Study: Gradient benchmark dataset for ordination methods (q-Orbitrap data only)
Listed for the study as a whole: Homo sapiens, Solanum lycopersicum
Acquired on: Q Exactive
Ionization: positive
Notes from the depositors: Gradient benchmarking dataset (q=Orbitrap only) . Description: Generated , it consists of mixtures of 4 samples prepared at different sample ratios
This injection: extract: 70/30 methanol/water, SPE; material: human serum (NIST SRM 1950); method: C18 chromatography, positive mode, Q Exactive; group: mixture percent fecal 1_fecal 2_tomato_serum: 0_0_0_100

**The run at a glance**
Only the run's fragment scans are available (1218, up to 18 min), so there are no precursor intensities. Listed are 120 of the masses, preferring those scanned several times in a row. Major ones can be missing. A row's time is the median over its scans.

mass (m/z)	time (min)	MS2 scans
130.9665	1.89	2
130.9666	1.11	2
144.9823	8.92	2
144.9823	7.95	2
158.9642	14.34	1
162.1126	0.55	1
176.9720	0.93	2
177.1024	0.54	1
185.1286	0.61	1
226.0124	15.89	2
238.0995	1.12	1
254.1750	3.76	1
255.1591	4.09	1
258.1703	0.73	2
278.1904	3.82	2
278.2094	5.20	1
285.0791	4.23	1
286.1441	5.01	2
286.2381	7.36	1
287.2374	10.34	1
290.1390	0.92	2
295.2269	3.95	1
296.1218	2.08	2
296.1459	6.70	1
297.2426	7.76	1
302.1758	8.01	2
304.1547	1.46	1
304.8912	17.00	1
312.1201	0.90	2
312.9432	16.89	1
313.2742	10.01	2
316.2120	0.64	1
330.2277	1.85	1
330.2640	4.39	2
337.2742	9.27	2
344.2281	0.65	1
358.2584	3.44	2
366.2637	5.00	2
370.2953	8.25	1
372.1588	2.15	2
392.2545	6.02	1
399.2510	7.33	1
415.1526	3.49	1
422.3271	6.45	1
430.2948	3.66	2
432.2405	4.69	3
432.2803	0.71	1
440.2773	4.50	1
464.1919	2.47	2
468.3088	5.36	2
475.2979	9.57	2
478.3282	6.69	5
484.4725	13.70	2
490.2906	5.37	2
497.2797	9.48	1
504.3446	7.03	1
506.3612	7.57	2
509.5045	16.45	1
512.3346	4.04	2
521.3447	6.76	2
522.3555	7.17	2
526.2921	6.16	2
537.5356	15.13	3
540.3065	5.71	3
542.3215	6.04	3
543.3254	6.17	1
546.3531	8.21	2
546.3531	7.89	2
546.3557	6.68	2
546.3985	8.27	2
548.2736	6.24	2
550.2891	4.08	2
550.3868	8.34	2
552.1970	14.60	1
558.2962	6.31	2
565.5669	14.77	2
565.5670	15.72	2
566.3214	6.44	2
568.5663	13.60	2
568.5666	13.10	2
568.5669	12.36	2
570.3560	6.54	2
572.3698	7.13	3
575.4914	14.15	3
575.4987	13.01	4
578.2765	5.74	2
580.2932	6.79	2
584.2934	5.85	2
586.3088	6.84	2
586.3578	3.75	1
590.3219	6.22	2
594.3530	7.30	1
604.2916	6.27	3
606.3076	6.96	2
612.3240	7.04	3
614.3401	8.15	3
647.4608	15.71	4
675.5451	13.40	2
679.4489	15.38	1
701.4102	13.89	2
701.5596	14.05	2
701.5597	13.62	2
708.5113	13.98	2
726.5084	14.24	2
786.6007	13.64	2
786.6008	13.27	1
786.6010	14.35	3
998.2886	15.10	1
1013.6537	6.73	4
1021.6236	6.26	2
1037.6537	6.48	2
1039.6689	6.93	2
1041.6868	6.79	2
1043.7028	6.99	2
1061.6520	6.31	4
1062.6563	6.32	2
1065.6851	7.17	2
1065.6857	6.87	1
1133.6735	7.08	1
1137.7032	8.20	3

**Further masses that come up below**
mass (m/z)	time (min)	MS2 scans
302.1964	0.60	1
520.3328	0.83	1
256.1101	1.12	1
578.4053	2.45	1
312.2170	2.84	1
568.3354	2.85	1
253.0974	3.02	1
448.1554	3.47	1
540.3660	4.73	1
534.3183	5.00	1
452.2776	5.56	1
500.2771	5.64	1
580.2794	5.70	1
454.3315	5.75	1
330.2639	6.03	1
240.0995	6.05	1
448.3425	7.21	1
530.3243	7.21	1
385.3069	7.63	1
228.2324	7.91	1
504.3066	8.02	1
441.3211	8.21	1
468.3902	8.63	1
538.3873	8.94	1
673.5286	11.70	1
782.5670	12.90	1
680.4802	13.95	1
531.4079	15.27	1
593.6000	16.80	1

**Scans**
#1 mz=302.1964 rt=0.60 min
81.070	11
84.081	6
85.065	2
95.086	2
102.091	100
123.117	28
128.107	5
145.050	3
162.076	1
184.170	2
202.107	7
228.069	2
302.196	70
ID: [M+H]+ of C15H27NO5; best candidate, uncertain: CC1(C)CC(OC(=O)CCC(=O)O)CC(C)(C)N1CCO. Estimated probability 0.54.
Peak formulas, by exact mass:
m/z 81.070 C6H9+
m/z 84.081 C5H10N+
m/z 102.091 C5H12NO+
m/z 123.117 C9H15+ (C6H13NO5 lost)
m/z 128.107 C7H14NO+ (C8H14O4 lost)
m/z 202.107 C9H16NO4+ (C6H12O lost)
m/z 302.196 C15H28NO5+ precursor
Candidates for C15H27NO5 [M+H]+, with the chance of each:
CC1(C)CC(OC(=O)CCC(=O)O)CC(C)(C)N1CCO, p=54%
CC1(C)CC(O)CC(C)(C)N1CCOC(=O)CCC(=O)O, p=7%
CCON1C(C)(C)CC(OC(=O)CCC(=O)O)CC1(C)C, p=3%
not listed, p=36%

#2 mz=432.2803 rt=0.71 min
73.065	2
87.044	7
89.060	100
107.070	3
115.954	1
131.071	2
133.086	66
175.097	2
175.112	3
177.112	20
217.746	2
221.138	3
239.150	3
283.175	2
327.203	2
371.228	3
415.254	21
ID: [M+NH4]+ of C18H38O10, probably Nonaethylene glycol, OCCOCCOCCOCCOCCOCCOCCOCCOCCO. Estimated probability 0.88. Class: Organooxygen compounds.
Peak formulas, by exact mass:
m/z 87.044 C4H7O2+
m/z 89.060 C4H9O2+ (piece *CCOCCO)
m/z 133.086 C6H13O3+ (piece *CCOCCOCCO)
m/z 177.112 C8H17O4+ (piece *CCOCCOCCOCCO)
m/z 415.254 C18H39O10+ (NH3 lost)
Candidates for C18H38O10 [M+NH4]+, with the chance of each:
Nonaethylene glycol, OCCOCCOCCOCCOCCOCCOCCOCCOCCO, p=88%
not listed, p=12%

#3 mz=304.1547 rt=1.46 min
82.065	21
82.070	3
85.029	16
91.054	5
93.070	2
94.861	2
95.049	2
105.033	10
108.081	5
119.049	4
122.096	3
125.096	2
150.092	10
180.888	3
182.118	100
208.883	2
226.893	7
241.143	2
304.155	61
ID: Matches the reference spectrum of Cocaine. Formula C17H21NO4, ion [M+H]+, structure COC(=O)C1C(OC(=O)c2ccccc2)CC2CCC1N2C.
Peak formulas, by exact mass:
m/z 82.065 C5H8N+
m/z 91.054 C7H7+
m/z 93.070 C7H9+
m/z 105.033 C7H5O+ benzoyl
m/z 108.081 C7H10N+ (C10H12O4 lost)
m/z 119.049 C8H7O+ (C9H15NO3 lost)
m/z 122.096 C8H12N+ (C9H10O4 lost)
m/z 150.092 C9H12NO+ (C8H10O3 lost)
m/z 182.118 C10H16NO2+ (piece *C1CC2CCC(C1C(=O)OC)N2C)
m/z 304.155 C17H22NO4+ precursor

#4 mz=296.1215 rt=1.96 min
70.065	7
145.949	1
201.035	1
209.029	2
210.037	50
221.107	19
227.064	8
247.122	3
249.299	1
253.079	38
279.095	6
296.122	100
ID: C17H17N3S, [M+H]+, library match (level 2). SMILES c1ccc2c(c1)N=C(N1CCNCC1)c1ccccc1S2.
Peak formulas, by exact mass:
m/z 70.065 C4H8N+
m/z 210.037 C13H8NS+ (piece *C1=Nc2ccccc2Sc2ccccc21)
m/z 221.107 C15H13N2+ (C2H5NS lost)
m/z 227.064 C13H11N2S+ (C4H7N lost)
m/z 253.079 C15H13N2S+ (C2H5N lost)
m/z 279.095 C17H15N2S+ (NH3 lost)
m/z 296.122 C17H18N3S+ precursor

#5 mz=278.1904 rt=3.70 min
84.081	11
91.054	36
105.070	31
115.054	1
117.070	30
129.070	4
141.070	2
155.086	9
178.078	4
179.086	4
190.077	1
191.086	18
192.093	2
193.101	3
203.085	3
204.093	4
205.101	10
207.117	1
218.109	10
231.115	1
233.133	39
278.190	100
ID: Neutral formula C20H23N ([M+H]+); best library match Amitriptyline, SMILES CN(C)CCC=C1c2ccccc2CCc2ccccc21.
Peak formulas, by exact mass:
m/z 84.081 C5H10N+ (C15H14 lost)
m/z 91.054 C7H7+ benzyl/tropylium
m/z 105.070 C8H9+ (C12H15N lost)
m/z 115.054 C9H7+ (C11H17N lost)
m/z 117.070 C9H9+ (C11H15N lost)
m/z 129.070 C10H9+ (C10H15N lost)
m/z 141.070 C11H9+ (C9H15N lost)
m/z 155.086 C12H11+ (C8H13N lost)
m/z 178.078 C14H10+•
m/z 179.086 C14H11+ (C6H13N lost)
m/z 191.086 C15H11+ (C5H13N lost)
m/z 193.101 C15H13+ (C5H11N lost)
m/z 204.093 C16H12+•
m/z 205.101 C16H13+ (piece *C=C1c2ccccc2CCc2ccccc21)
m/z 207.117 C16H15+ (piece *C=C1c2ccccc2CCc2ccccc21)
m/z 218.109 C17H14+•
m/z 233.133 C18H17+ (C2H7N lost)
m/z 278.190 C20H24N+ precursor

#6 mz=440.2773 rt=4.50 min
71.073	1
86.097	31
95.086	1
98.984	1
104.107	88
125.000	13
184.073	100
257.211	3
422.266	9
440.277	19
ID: Level 3: LPC 12:0 | C20H42NO7P | [M+H]+.
Peak formulas, by exact mass:
m/z 86.097 C5H12N+
m/z 104.107 C5H14NO+
m/z 125.000 C2H6O4P+
m/z 184.073 C5H15NO4P+
m/z 422.266 C20H41NO6P+ (H2O lost)
m/z 440.277 C20H43NO7P+ precursor

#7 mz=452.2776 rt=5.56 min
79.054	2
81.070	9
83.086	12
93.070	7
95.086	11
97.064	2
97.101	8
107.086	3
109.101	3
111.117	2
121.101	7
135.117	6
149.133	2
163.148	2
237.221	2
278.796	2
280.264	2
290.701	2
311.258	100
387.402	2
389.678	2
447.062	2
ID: lysophosphatidylethanolamine; LPE 16:1; C21H42NO7P; [M+H]+.
Peak formulas, by exact mass:
m/z 81.070 C6H9+
m/z 83.086 C6H11+
m/z 93.070 C7H9+
m/z 95.086 C7H11+
m/z 97.101 C7H13+
m/z 121.101 C9H13+
m/z 135.117 C10H15+
m/z 311.258 C19H35O3+ (C2H8NO4P lost)

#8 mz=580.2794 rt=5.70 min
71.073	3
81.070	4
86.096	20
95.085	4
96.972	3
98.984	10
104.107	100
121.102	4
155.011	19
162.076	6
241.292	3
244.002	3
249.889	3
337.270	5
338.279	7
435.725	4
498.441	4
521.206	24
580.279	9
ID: Tentatively the lipid LPC 20:5 (C28H48NO7P, [M+K]+). Estimated probability 0.57.
Peak formulas, by exact mass:
m/z 81.070 C6H9+
m/z 86.096 C5H12N+
m/z 104.107 C5H14NO+
m/z 121.102 C9H13+
m/z 162.076 C6H12NO4+
m/z 521.206 C25H39KO7P+ (C3H9N lost)
m/z 580.279 C28H48KNO7P+ precursor

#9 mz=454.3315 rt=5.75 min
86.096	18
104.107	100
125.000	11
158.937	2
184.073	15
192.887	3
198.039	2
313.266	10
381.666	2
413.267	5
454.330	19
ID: Likely the lipid LPC O-14:0 (C22H48NO6P, [M+H]+). Estimated probability 0.80.
Peak formulas, by exact mass:
m/z 86.096 C5H12N+
m/z 104.107 C5H14NO+
m/z 125.000 C2H6O4P+
m/z 184.073 C5H15NO4P+
m/z 454.330 C22H49NO6P+ precursor

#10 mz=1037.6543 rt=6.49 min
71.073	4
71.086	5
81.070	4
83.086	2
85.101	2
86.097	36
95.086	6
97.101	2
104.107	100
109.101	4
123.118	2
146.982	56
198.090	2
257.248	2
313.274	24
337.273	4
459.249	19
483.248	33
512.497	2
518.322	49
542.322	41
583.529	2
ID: Tentatively the lipid LPC 17:1 (C25H50NO7P, [2M+Na]+). Another ion of the same compound would help confirm this. Estimated probability 0.62.
Peak formulas, by exact mass:
m/z 71.086 C5H11+
m/z 86.097 C5H12N+
m/z 95.086 C7H11+
m/z 104.107 C5H14NO+
m/z 109.101 C8H13+
m/z 146.982 C2H5NaO4P+
m/z 518.322 C24H50NNaO7P+

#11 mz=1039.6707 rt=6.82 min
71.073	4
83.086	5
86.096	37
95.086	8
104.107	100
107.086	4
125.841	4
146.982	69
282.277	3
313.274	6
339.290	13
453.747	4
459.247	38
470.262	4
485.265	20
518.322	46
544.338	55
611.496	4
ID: Tentatively the lipid LPC 18:2 (C26H50NO7P, [2M+H]+). Another ion of the same compound would help confirm this. Estimated probability 0.65.
Peak formulas, by exact mass:
m/z 83.086 C6H11+
m/z 86.096 C5H12N+
m/z 95.086 C7H11+
m/z 104.107 C5H14NO+
m/z 107.086 C8H11+
m/z 313.274 C19H37O3+
m/z 339.290 C21H39O3+

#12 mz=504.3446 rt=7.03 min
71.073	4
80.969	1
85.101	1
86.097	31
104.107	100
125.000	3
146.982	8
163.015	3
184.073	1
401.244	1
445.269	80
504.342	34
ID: Likely the lipid LPC O-16:0 (C24H52NO6P, [M+Na]+). Estimated probability 0.83.
Peak formulas, by exact mass:
m/z 86.097 C5H12N+
m/z 104.107 C5H14NO+
m/z 146.982 C2H5NaO4P+
m/z 445.269 C21H43NaO6P+ (C3H9N lost)
m/z 504.342 C24H52NNaO6P+ precursor

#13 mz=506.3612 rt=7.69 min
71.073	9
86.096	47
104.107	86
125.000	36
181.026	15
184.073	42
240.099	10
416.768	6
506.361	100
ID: [M+H]+ of LPC O-18:2, C26H52NO6P. Estimated probability 0.93.
Peak formulas, by exact mass:
m/z 86.096 C5H12N+
m/z 104.107 C5H14NO+
m/z 125.000 C2H6O4P+
m/z 181.026 C5H10O5P+
m/z 184.073 C5H15NO4P+
m/z 240.099 C8H19NO5P+
m/z 506.361 C26H53NO6P+ precursor

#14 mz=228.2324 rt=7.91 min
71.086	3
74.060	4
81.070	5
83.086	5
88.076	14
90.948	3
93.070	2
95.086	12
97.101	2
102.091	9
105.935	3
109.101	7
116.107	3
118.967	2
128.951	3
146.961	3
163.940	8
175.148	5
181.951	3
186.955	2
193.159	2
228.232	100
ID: [M+H]+ of C14H29NO; a weak lead is Tetradecanamide, CCCCCCCCCCCCCC(N)=O or something close to it. Estimated probability 0.68. Class: Fatty Acyls.
Peak formulas, by exact mass:
m/z 71.086 C5H11+ (C9H19NO lost)
m/z 74.060 C3H8NO+ (C11H22 lost)
m/z 81.070 C6H9+
m/z 83.086 C6H11+ (C8H19NO lost)
m/z 88.076 C4H10NO+ (C10H20 lost)
m/z 93.070 C7H9+
m/z 95.086 C7H11+
m/z 97.101 C7H13+ (C7H17NO lost)
m/z 102.091 C5H12NO+ (C9H18 lost)
m/z 109.101 C8H13+
m/z 116.107 C6H14NO+ (C8H16 lost)
m/z 228.232 C14H30NO+ precursor

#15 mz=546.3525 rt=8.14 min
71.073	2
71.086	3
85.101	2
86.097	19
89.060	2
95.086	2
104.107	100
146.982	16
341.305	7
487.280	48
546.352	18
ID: [M+Na]+ of LPC 18:0, C26H54NO7P; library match, given at the level the spectrum supports.
Peak formulas, by exact mass:
m/z 85.101 C6H13+
m/z 86.097 C5H12N+
m/z 95.086 C7H11+
m/z 104.107 C5H14NO+
m/z 146.982 C2H5NaO4P+
m/z 341.305 C21H41O3+
m/z 487.280 C23H45NaO7P+ (C3H9N lost)
m/z 546.352 C26H54NNaO7P+ precursor

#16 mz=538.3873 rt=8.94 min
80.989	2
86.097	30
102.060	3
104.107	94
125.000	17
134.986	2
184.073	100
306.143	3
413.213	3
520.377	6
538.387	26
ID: Lipid: LPC 19:0 (C27H56NO7P, [M+H]+).
Peak formulas, by exact mass:
m/z 86.097 C5H12N+
m/z 104.107 C5H14NO+
m/z 125.000 C2H6O4P+
m/z 184.073 C5H15NO4P+
m/z 520.377 C27H55NO6P+ (H2O lost)
m/z 538.387 C27H57NO7P+ precursor

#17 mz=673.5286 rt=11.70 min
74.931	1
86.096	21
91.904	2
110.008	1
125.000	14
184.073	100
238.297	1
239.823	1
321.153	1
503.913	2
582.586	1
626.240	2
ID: SM 32:2;O2, C37H73N2O6P, [M+H]+; sphingomyelin by its class-specific fragments.
Peak formulas, by exact mass:
m/z 86.096 C5H12N+
m/z 125.000 C2H6O4P+
m/z 184.073 C5H15NO4P+

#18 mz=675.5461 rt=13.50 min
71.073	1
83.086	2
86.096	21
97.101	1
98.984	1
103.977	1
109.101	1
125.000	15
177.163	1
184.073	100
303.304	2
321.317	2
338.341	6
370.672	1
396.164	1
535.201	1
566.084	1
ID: [M+H]+ of SM 32:1;O2, C37H75N2O6P (rule-based lipid annotation).
Peak formulas, by exact mass:
m/z 86.096 C5H12N+
m/z 125.000 C2H6O4P+
m/z 184.073 C5H15NO4P+
m/z 338.341 C22H44NO+

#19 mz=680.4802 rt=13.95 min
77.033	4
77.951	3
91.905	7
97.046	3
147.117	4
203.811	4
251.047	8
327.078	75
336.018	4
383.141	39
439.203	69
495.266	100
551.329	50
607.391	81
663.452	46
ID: [M+NH4]+ of C42H63O4P, probably Tris(2,4-di-tert-butylphenyl)phosphate, CC(C)(C)c1ccc(OP(=O)(Oc2ccc(C(C)(C)C)cc2C(C)(C)C)Oc2ccc(C(C)(C)C)cc2C(C)(C)C)c(C(C)(C)C)c1. Estimated probability 0.82.
Peak formulas, by exact mass:
m/z 147.117 C11H15+
m/z 251.047 C12H12O4P+
m/z 327.078 C18H16O4P+
m/z 383.141 C22H24O4P+
m/z 439.203 C26H32O4P+
m/z 495.266 C30H40O4P+ (C12H27N lost)
m/z 551.329 C34H48O4P+ (C8H19N lost)
m/z 607.391 C38H56O4P+ (C4H11N lost)
m/z 663.452 C42H64O4P+ (NH3 lost)
Candidates for C42H63O4P [M+NH4]+, with the chance of each:
Tris(2,4-di-tert-butylphenyl)phosphate, CC(C)(C)c1ccc(OP(=O)(Oc2ccc(C(C)(C)C)cc2C(C)(C)C)Oc2ccc(C(C)(C)C)cc2C(C)(C)C)c(C(C)(C)C)c1, p=82%
not listed, p=18%

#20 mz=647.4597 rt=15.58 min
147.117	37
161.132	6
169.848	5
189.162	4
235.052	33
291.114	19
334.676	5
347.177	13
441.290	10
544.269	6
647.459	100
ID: [M+H]+ of C42H63O3P; best candidate, uncertain: Irgafos 168, CC(C)(C)c1ccc(OP(Oc2ccc(C(C)(C)C)cc2C(C)(C)C)Oc2ccc(C(C)(C)C)cc2C(C)(C)C)c(C(C)(C)C)c1. Estimated probability 0.66.
Peak formulas, by exact mass:
m/z 147.117 C11H15+
m/z 161.132 C12H17+
m/z 235.052 C12H12O3P+
m/z 291.114 C16H20O3P+
m/z 347.177 C20H28O3P+
m/z 647.459 C42H64O3P+ precursor
Candidates for C42H63O3P [M+H]+, with the chance of each:
Irgafos 168, CC(C)(C)c1ccc(OP(Oc2ccc(C(C)(C)C)cc2C(C)(C)C)Oc2ccc(C(C)(C)C)cc2C(C)(C)C)c(C(C)(C)C)c1, p=66%
tris[2-tert-butyl-4-(2-methylpropyl)phenyl] phosphite, CC(C)Cc1ccc(OP(Oc2ccc(CC(C)C)cc2C(C)(C)C)Oc2ccc(CC(C)C)cc2C(C)(C)C)c(C(C)(C)C)c1, p=3%
not listed, p=31%

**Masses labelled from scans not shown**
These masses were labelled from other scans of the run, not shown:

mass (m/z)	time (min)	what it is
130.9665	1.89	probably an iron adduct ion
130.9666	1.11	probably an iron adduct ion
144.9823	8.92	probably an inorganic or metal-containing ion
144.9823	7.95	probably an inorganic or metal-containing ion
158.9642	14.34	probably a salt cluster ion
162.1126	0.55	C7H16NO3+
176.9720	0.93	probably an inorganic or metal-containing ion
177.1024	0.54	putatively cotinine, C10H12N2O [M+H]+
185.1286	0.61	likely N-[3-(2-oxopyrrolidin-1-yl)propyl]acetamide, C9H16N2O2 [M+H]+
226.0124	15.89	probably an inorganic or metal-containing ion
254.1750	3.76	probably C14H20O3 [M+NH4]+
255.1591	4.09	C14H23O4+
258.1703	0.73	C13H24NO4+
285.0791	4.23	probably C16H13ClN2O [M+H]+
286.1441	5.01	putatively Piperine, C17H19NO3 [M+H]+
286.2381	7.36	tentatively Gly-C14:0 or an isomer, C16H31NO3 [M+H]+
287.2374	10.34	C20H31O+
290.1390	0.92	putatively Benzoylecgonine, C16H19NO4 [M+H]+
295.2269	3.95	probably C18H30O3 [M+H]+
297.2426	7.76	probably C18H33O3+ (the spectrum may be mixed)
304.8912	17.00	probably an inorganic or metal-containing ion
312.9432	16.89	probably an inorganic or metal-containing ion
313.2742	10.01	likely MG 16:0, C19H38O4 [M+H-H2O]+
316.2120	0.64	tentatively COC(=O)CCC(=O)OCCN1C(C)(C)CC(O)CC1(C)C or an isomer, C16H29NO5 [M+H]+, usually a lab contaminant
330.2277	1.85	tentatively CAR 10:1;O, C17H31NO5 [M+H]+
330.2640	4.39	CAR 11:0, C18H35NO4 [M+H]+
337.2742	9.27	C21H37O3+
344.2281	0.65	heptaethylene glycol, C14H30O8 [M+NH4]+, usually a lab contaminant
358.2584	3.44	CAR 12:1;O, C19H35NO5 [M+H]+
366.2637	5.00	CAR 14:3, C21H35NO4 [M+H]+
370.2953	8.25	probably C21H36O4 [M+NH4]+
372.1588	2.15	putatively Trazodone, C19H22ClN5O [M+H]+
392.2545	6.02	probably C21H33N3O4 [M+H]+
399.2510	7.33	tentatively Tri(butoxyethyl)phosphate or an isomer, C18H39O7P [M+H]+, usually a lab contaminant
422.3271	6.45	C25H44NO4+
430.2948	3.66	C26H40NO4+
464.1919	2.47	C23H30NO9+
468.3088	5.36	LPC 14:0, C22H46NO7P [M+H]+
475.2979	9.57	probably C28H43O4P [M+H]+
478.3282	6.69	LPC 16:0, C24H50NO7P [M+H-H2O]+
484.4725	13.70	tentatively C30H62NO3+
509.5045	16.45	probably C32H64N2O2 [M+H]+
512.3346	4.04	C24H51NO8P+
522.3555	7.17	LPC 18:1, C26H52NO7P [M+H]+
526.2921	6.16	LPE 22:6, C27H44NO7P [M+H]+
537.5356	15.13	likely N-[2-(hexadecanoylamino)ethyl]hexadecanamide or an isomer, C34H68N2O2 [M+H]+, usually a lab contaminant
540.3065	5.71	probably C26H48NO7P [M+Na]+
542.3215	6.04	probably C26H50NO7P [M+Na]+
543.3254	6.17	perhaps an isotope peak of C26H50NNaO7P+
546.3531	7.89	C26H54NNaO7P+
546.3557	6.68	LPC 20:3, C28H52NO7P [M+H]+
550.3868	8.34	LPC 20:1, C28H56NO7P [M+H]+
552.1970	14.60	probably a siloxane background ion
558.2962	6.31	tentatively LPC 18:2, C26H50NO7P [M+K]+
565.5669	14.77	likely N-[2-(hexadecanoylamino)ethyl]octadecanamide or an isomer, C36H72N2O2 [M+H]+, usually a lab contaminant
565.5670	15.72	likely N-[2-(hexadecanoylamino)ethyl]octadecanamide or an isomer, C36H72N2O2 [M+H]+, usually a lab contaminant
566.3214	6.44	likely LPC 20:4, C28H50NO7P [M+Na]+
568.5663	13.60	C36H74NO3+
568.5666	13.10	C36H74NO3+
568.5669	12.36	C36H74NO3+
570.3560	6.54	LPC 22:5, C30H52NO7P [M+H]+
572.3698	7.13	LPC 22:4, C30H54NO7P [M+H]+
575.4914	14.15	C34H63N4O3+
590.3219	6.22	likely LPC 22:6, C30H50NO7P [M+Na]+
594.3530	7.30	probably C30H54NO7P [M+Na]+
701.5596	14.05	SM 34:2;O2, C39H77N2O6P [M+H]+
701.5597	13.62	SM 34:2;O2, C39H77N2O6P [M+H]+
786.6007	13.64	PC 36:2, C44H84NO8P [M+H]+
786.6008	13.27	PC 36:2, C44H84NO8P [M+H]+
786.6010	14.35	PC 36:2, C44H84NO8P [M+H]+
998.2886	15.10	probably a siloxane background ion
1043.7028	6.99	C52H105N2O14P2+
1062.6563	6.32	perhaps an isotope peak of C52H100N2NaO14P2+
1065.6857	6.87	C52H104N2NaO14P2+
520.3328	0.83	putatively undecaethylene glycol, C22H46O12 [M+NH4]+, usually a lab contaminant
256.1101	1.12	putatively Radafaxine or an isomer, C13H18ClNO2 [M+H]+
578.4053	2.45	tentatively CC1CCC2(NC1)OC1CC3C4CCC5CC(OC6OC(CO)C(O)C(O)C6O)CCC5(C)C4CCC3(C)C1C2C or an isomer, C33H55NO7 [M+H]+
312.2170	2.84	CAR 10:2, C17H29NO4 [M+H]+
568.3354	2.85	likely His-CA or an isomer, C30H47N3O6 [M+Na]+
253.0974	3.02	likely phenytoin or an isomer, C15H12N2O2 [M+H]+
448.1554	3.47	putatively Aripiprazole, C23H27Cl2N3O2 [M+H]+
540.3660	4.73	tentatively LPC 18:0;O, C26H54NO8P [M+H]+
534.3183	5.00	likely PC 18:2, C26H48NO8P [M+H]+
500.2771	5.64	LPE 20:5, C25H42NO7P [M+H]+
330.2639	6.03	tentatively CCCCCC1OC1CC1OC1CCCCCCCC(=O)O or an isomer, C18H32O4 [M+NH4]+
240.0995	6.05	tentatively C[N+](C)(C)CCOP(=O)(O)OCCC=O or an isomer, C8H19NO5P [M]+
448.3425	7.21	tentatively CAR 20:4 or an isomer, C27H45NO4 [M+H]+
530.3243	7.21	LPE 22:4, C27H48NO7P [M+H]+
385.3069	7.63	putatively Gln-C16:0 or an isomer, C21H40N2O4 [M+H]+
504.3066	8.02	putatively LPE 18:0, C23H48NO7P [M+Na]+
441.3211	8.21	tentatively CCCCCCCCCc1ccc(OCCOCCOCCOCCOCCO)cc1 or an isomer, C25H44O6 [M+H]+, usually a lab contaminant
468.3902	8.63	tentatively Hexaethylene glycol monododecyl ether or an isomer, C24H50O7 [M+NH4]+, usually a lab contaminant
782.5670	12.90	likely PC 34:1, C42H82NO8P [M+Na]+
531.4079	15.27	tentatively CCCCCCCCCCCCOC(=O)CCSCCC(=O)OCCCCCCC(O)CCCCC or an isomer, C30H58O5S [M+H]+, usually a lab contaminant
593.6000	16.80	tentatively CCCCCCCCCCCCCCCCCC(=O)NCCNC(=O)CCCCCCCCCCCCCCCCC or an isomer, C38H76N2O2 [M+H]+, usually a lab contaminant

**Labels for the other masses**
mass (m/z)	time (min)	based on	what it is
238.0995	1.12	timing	probably [M+H-H2O]+ of the molecule that gives 256.1101 (putatively Radafaxine or an isomer)
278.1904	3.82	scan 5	putatively Amitriptyline, C20H23N [M+H]+
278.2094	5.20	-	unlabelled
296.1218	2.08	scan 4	putatively c1ccc2c(c1)N=C(N1CCNCC1)c1ccccc1S2, C17H17N3S [M+H]+
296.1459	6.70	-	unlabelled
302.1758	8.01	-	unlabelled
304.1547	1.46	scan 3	putatively Cocaine, C17H21NO4 [M+H]+
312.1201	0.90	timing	probably [M+Na]+ of the molecule that gives 290.1390 (putatively Benzoylecgonine)
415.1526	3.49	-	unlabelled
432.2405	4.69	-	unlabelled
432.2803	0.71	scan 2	likely Nonaethylene glycol, C18H38O10 [M+NH4]+, usually a lab contaminant
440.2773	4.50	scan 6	LPC 12:0, C20H42NO7P [M+H]+
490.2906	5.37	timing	probably [M+Na]+ of the molecule that gives 468.3088 (LPC 14:0)
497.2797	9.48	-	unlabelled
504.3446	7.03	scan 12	likely LPC O-16:0, C24H52NO6P [M+Na]+
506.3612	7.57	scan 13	LPC O-18:2, C26H52NO6P [M+H]+
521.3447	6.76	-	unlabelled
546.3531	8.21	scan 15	putatively LPC 18:0, C26H54NO7P [M+Na]+
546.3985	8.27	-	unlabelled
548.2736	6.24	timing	probably [M+Na]+ of the molecule that gives 526.2921 (LPE 22:6)
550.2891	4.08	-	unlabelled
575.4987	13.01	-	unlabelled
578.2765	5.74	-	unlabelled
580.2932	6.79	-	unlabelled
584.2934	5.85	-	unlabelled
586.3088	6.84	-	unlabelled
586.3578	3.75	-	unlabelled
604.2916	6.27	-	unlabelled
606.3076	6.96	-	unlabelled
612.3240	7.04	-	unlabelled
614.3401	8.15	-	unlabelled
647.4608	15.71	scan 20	tentatively Irgafos 168, C42H63O3P [M+H]+, usually a lab contaminant
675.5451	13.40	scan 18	SM 32:1;O2, C37H75N2O6P [M+H]+
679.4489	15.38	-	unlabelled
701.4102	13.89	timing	probably [M+K]+ of the molecule that gives 680.4802 (likely Tris(2,4-di-tert-butylphenyl)phosphate), usually a lab contaminant
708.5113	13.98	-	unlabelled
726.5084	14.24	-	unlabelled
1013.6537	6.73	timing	probably [2M+Na]+ of the molecule that gives 478.3282 (LPC 16:0)
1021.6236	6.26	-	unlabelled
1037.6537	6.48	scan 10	tentatively LPC 17:1, C25H50NO7P [2M+Na]+, often an added standard
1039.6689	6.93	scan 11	tentatively LPC 18:2, C26H50NO7P [2M+H]+
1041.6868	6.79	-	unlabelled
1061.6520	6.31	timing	probably [2M+Na]+ of the molecule that gives 558.2962 (tentatively LPC 18:2)
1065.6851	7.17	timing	probably [2M+Na]+ of the molecule that gives 522.3555 (LPC 18:1)
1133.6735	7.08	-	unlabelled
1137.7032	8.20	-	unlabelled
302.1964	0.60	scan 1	tentatively CC1(C)CC(OC(=O)CCC(=O)O)CC(C)(C)N1CCO, C15H27NO5 [M+H]+, usually a lab contaminant
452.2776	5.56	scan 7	LPE 16:1, C21H42NO7P [M+H]+
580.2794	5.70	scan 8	tentatively LPC 20:5, C28H48NO7P [M+K]+
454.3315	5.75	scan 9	likely LPC O-14:0, C22H48NO6P [M+H]+
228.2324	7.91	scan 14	tentatively Tetradecanamide or an isomer, C14H29NO [M+H]+, usually a lab contaminant
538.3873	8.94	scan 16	LPC 19:0, C27H56NO7P [M+H]+
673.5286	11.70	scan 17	SM 32:2;O2, C37H73N2O6P [M+H]+
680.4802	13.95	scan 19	likely Tris(2,4-di-tert-butylphenyl)phosphate, C42H63O4P [M+NH4]+, usually a lab contaminant

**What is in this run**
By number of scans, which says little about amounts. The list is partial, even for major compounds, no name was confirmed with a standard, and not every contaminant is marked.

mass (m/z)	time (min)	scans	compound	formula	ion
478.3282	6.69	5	LPC 16:0	C24H50NO7P	[M+H-H2O]+
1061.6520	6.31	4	tentatively LPC 18:2	C26H50NO7P	probably [2M+Na]+
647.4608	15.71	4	tentatively Irgafos 168, usually a lab contaminant	C42H63O3P	[M+H]+
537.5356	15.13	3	likely N-[2-(hexadecanoylamino)ethyl]hexadecanamide or an isomer, usually a lab contaminant	C34H68N2O2	[M+H]+
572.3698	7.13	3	LPC 22:4	C30H54NO7P	[M+H]+
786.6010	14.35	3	PC 36:2	C44H84NO8P	[M+H]+
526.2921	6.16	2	LPE 22:6	C27H44NO7P	[M+H]+
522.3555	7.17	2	LPC 18:1	C26H52NO7P	[M+H]+
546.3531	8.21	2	putatively LPC 18:0	C26H54NO7P	[M+Na]+
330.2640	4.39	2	CAR 11:0	C18H35NO4	[M+H]+
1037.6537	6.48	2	tentatively LPC 17:1, often an added standard	C25H50NO7P	[2M+Na]+
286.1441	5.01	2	putatively Piperine	C17H19NO3	[M+H]+
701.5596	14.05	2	SM 34:2;O2	C39H77N2O6P	[M+H]+
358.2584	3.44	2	CAR 12:1;O	C19H35NO5	[M+H]+
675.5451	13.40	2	SM 32:1;O2	C37H75N2O6P	[M+H]+
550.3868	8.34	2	LPC 20:1	C28H56NO7P	[M+H]+
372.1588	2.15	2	putatively Trazodone	C19H22ClN5O	[M+H]+
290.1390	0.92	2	putatively Benzoylecgonine	C16H19NO4	[M+H]+
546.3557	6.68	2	LPC 20:3	C28H52NO7P	[M+H]+
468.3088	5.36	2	LPC 14:0	C22H46NO7P	[M+H]+
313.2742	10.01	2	likely MG 16:0	C19H38O4	[M+H-H2O]+
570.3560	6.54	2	LPC 22:5	C30H52NO7P	[M+H]+
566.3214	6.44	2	likely LPC 20:4	C28H50NO7P	[M+Na]+
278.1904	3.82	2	putatively Amitriptyline	C20H23N	[M+H]+
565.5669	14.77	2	likely N-[2-(hexadecanoylamino)ethyl]octadecanamide or an isomer, usually a lab contaminant	C36H72N2O2	[M+H]+
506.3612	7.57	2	LPC O-18:2	C26H52NO6P	[M+H]+
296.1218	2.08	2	putatively c1ccc2c(c1)N=C(N1CCNCC1)c1ccccc1S2	C17H17N3S	[M+H]+
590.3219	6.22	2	likely LPC 22:6	C30H50NO7P	[M+Na]+
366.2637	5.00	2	CAR 14:3	C21H35NO4	[M+H]+
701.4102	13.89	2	likely Tris(2,4-di-tert-butylphenyl)phosphate, usually a lab contaminant	C42H63O4P	probably [M+K]+
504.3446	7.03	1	likely LPC O-16:0	C24H52NO6P	[M+Na]+
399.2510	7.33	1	tentatively Tri(butoxyethyl)phosphate or an isomer, usually a lab contaminant	C18H39O7P	[M+H]+
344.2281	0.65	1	heptaethylene glycol, usually a lab contaminant	C14H30O8	[M+NH4]+
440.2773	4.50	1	LPC 12:0	C20H42NO7P	[M+H]+
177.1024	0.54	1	putatively cotinine	C10H12N2O	[M+H]+
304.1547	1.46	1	putatively Cocaine	C17H21NO4	[M+H]+
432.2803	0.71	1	likely Nonaethylene glycol, usually a lab contaminant	C18H38O10	[M+NH4]+
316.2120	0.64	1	tentatively COC(=O)CCC(=O)OCCN1C(C)(C)CC(O)CC1(C)C or an isomer, usually a lab contaminant	C16H29NO5	[M+H]+
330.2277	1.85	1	tentatively CAR 10:1;O	C17H31NO5	[M+H]+
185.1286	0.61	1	likely N-[3-(2-oxopyrrolidin-1-yl)propyl]acetamide	C9H16N2O2	[M+H]+
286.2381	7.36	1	tentatively Gly-C14:0 or an isomer	C16H31NO3	[M+H]+
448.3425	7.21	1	tentatively CAR 20:4 or an isomer	C27H45NO4	[M+H]+
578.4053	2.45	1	tentatively CC1CCC2(NC1)OC1CC3C4CCC5CC(OC6OC(CO)C(O)C(O)C6O)CCC5(C)C4CCC3(C)C1C2C or an isomer	C33H55NO7	[M+H]+
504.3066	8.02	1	putatively LPE 18:0	C23H48NO7P	[M+Na]+
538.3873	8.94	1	LPC 19:0	C27H56NO7P	[M+H]+
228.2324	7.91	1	tentatively Tetradecanamide or an isomer, usually a lab contaminant	C14H29NO	[M+H]+
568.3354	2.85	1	likely His-CA or an isomer	C30H47N3O6	[M+Na]+
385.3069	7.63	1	putatively Gln-C16:0 or an isomer	C21H40N2O4	[M+H]+
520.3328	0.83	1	putatively undecaethylene glycol, usually a lab contaminant	C22H46O12	[M+NH4]+
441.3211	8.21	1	tentatively CCCCCCCCCc1ccc(OCCOCCOCCOCCOCCO)cc1 or an isomer, usually a lab contaminant	C25H44O6	[M+H]+
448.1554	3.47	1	putatively Aripiprazole	C23H27Cl2N3O2	[M+H]+
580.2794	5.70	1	tentatively LPC 20:5	C28H48NO7P	[M+K]+
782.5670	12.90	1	likely PC 34:1	C42H82NO8P	[M+Na]+
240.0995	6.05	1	tentatively C[N+](C)(C)CCOP(=O)(O)OCCC=O or an isomer	C8H19NO5P	[M]+
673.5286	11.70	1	SM 32:2;O2	C37H73N2O6P	[M+H]+
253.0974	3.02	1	likely phenytoin or an isomer	C15H12N2O2	[M+H]+
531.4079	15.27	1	tentatively CCCCCCCCCCCCOC(=O)CCSCCC(=O)OCCCCCCC(O)CCCCC or an isomer, usually a lab contaminant	C30H58O5S	[M+H]+
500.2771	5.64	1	LPE 20:5	C25H42NO7P	[M+H]+
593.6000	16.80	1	tentatively CCCCCCCCCCCCCCCCCC(=O)NCCNC(=O)CCCCCCCCCCCCCCCCC or an isomer, usually a lab contaminant	C38H76N2O2	[M+H]+
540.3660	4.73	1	tentatively LPC 18:0;O	C26H54NO8P	[M+H]+
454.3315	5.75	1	likely LPC O-14:0	C22H48NO6P	[M+H]+
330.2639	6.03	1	tentatively CCCCCC1OC1CC1OC1CCCCCCCC(=O)O or an isomer	C18H32O4	[M+NH4]+
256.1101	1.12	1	putatively Radafaxine or an isomer	C13H18ClNO2	[M+H]+
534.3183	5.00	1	likely PC 18:2	C26H48NO8P	[M+H]+
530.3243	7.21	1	LPE 22:4	C27H48NO7P	[M+H]+
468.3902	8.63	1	tentatively Hexaethylene glycol monododecyl ether or an isomer, usually a lab contaminant	C24H50O7	[M+NH4]+
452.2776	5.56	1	LPE 16:1	C21H42NO7P	[M+H]+
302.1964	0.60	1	tentatively CC1(C)CC(OC(=O)CCC(=O)O)CC(C)(C)N1CCO, usually a lab contaminant	C15H27NO5	[M+H]+
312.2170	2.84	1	CAR 10:2	C17H29NO4	[M+H]+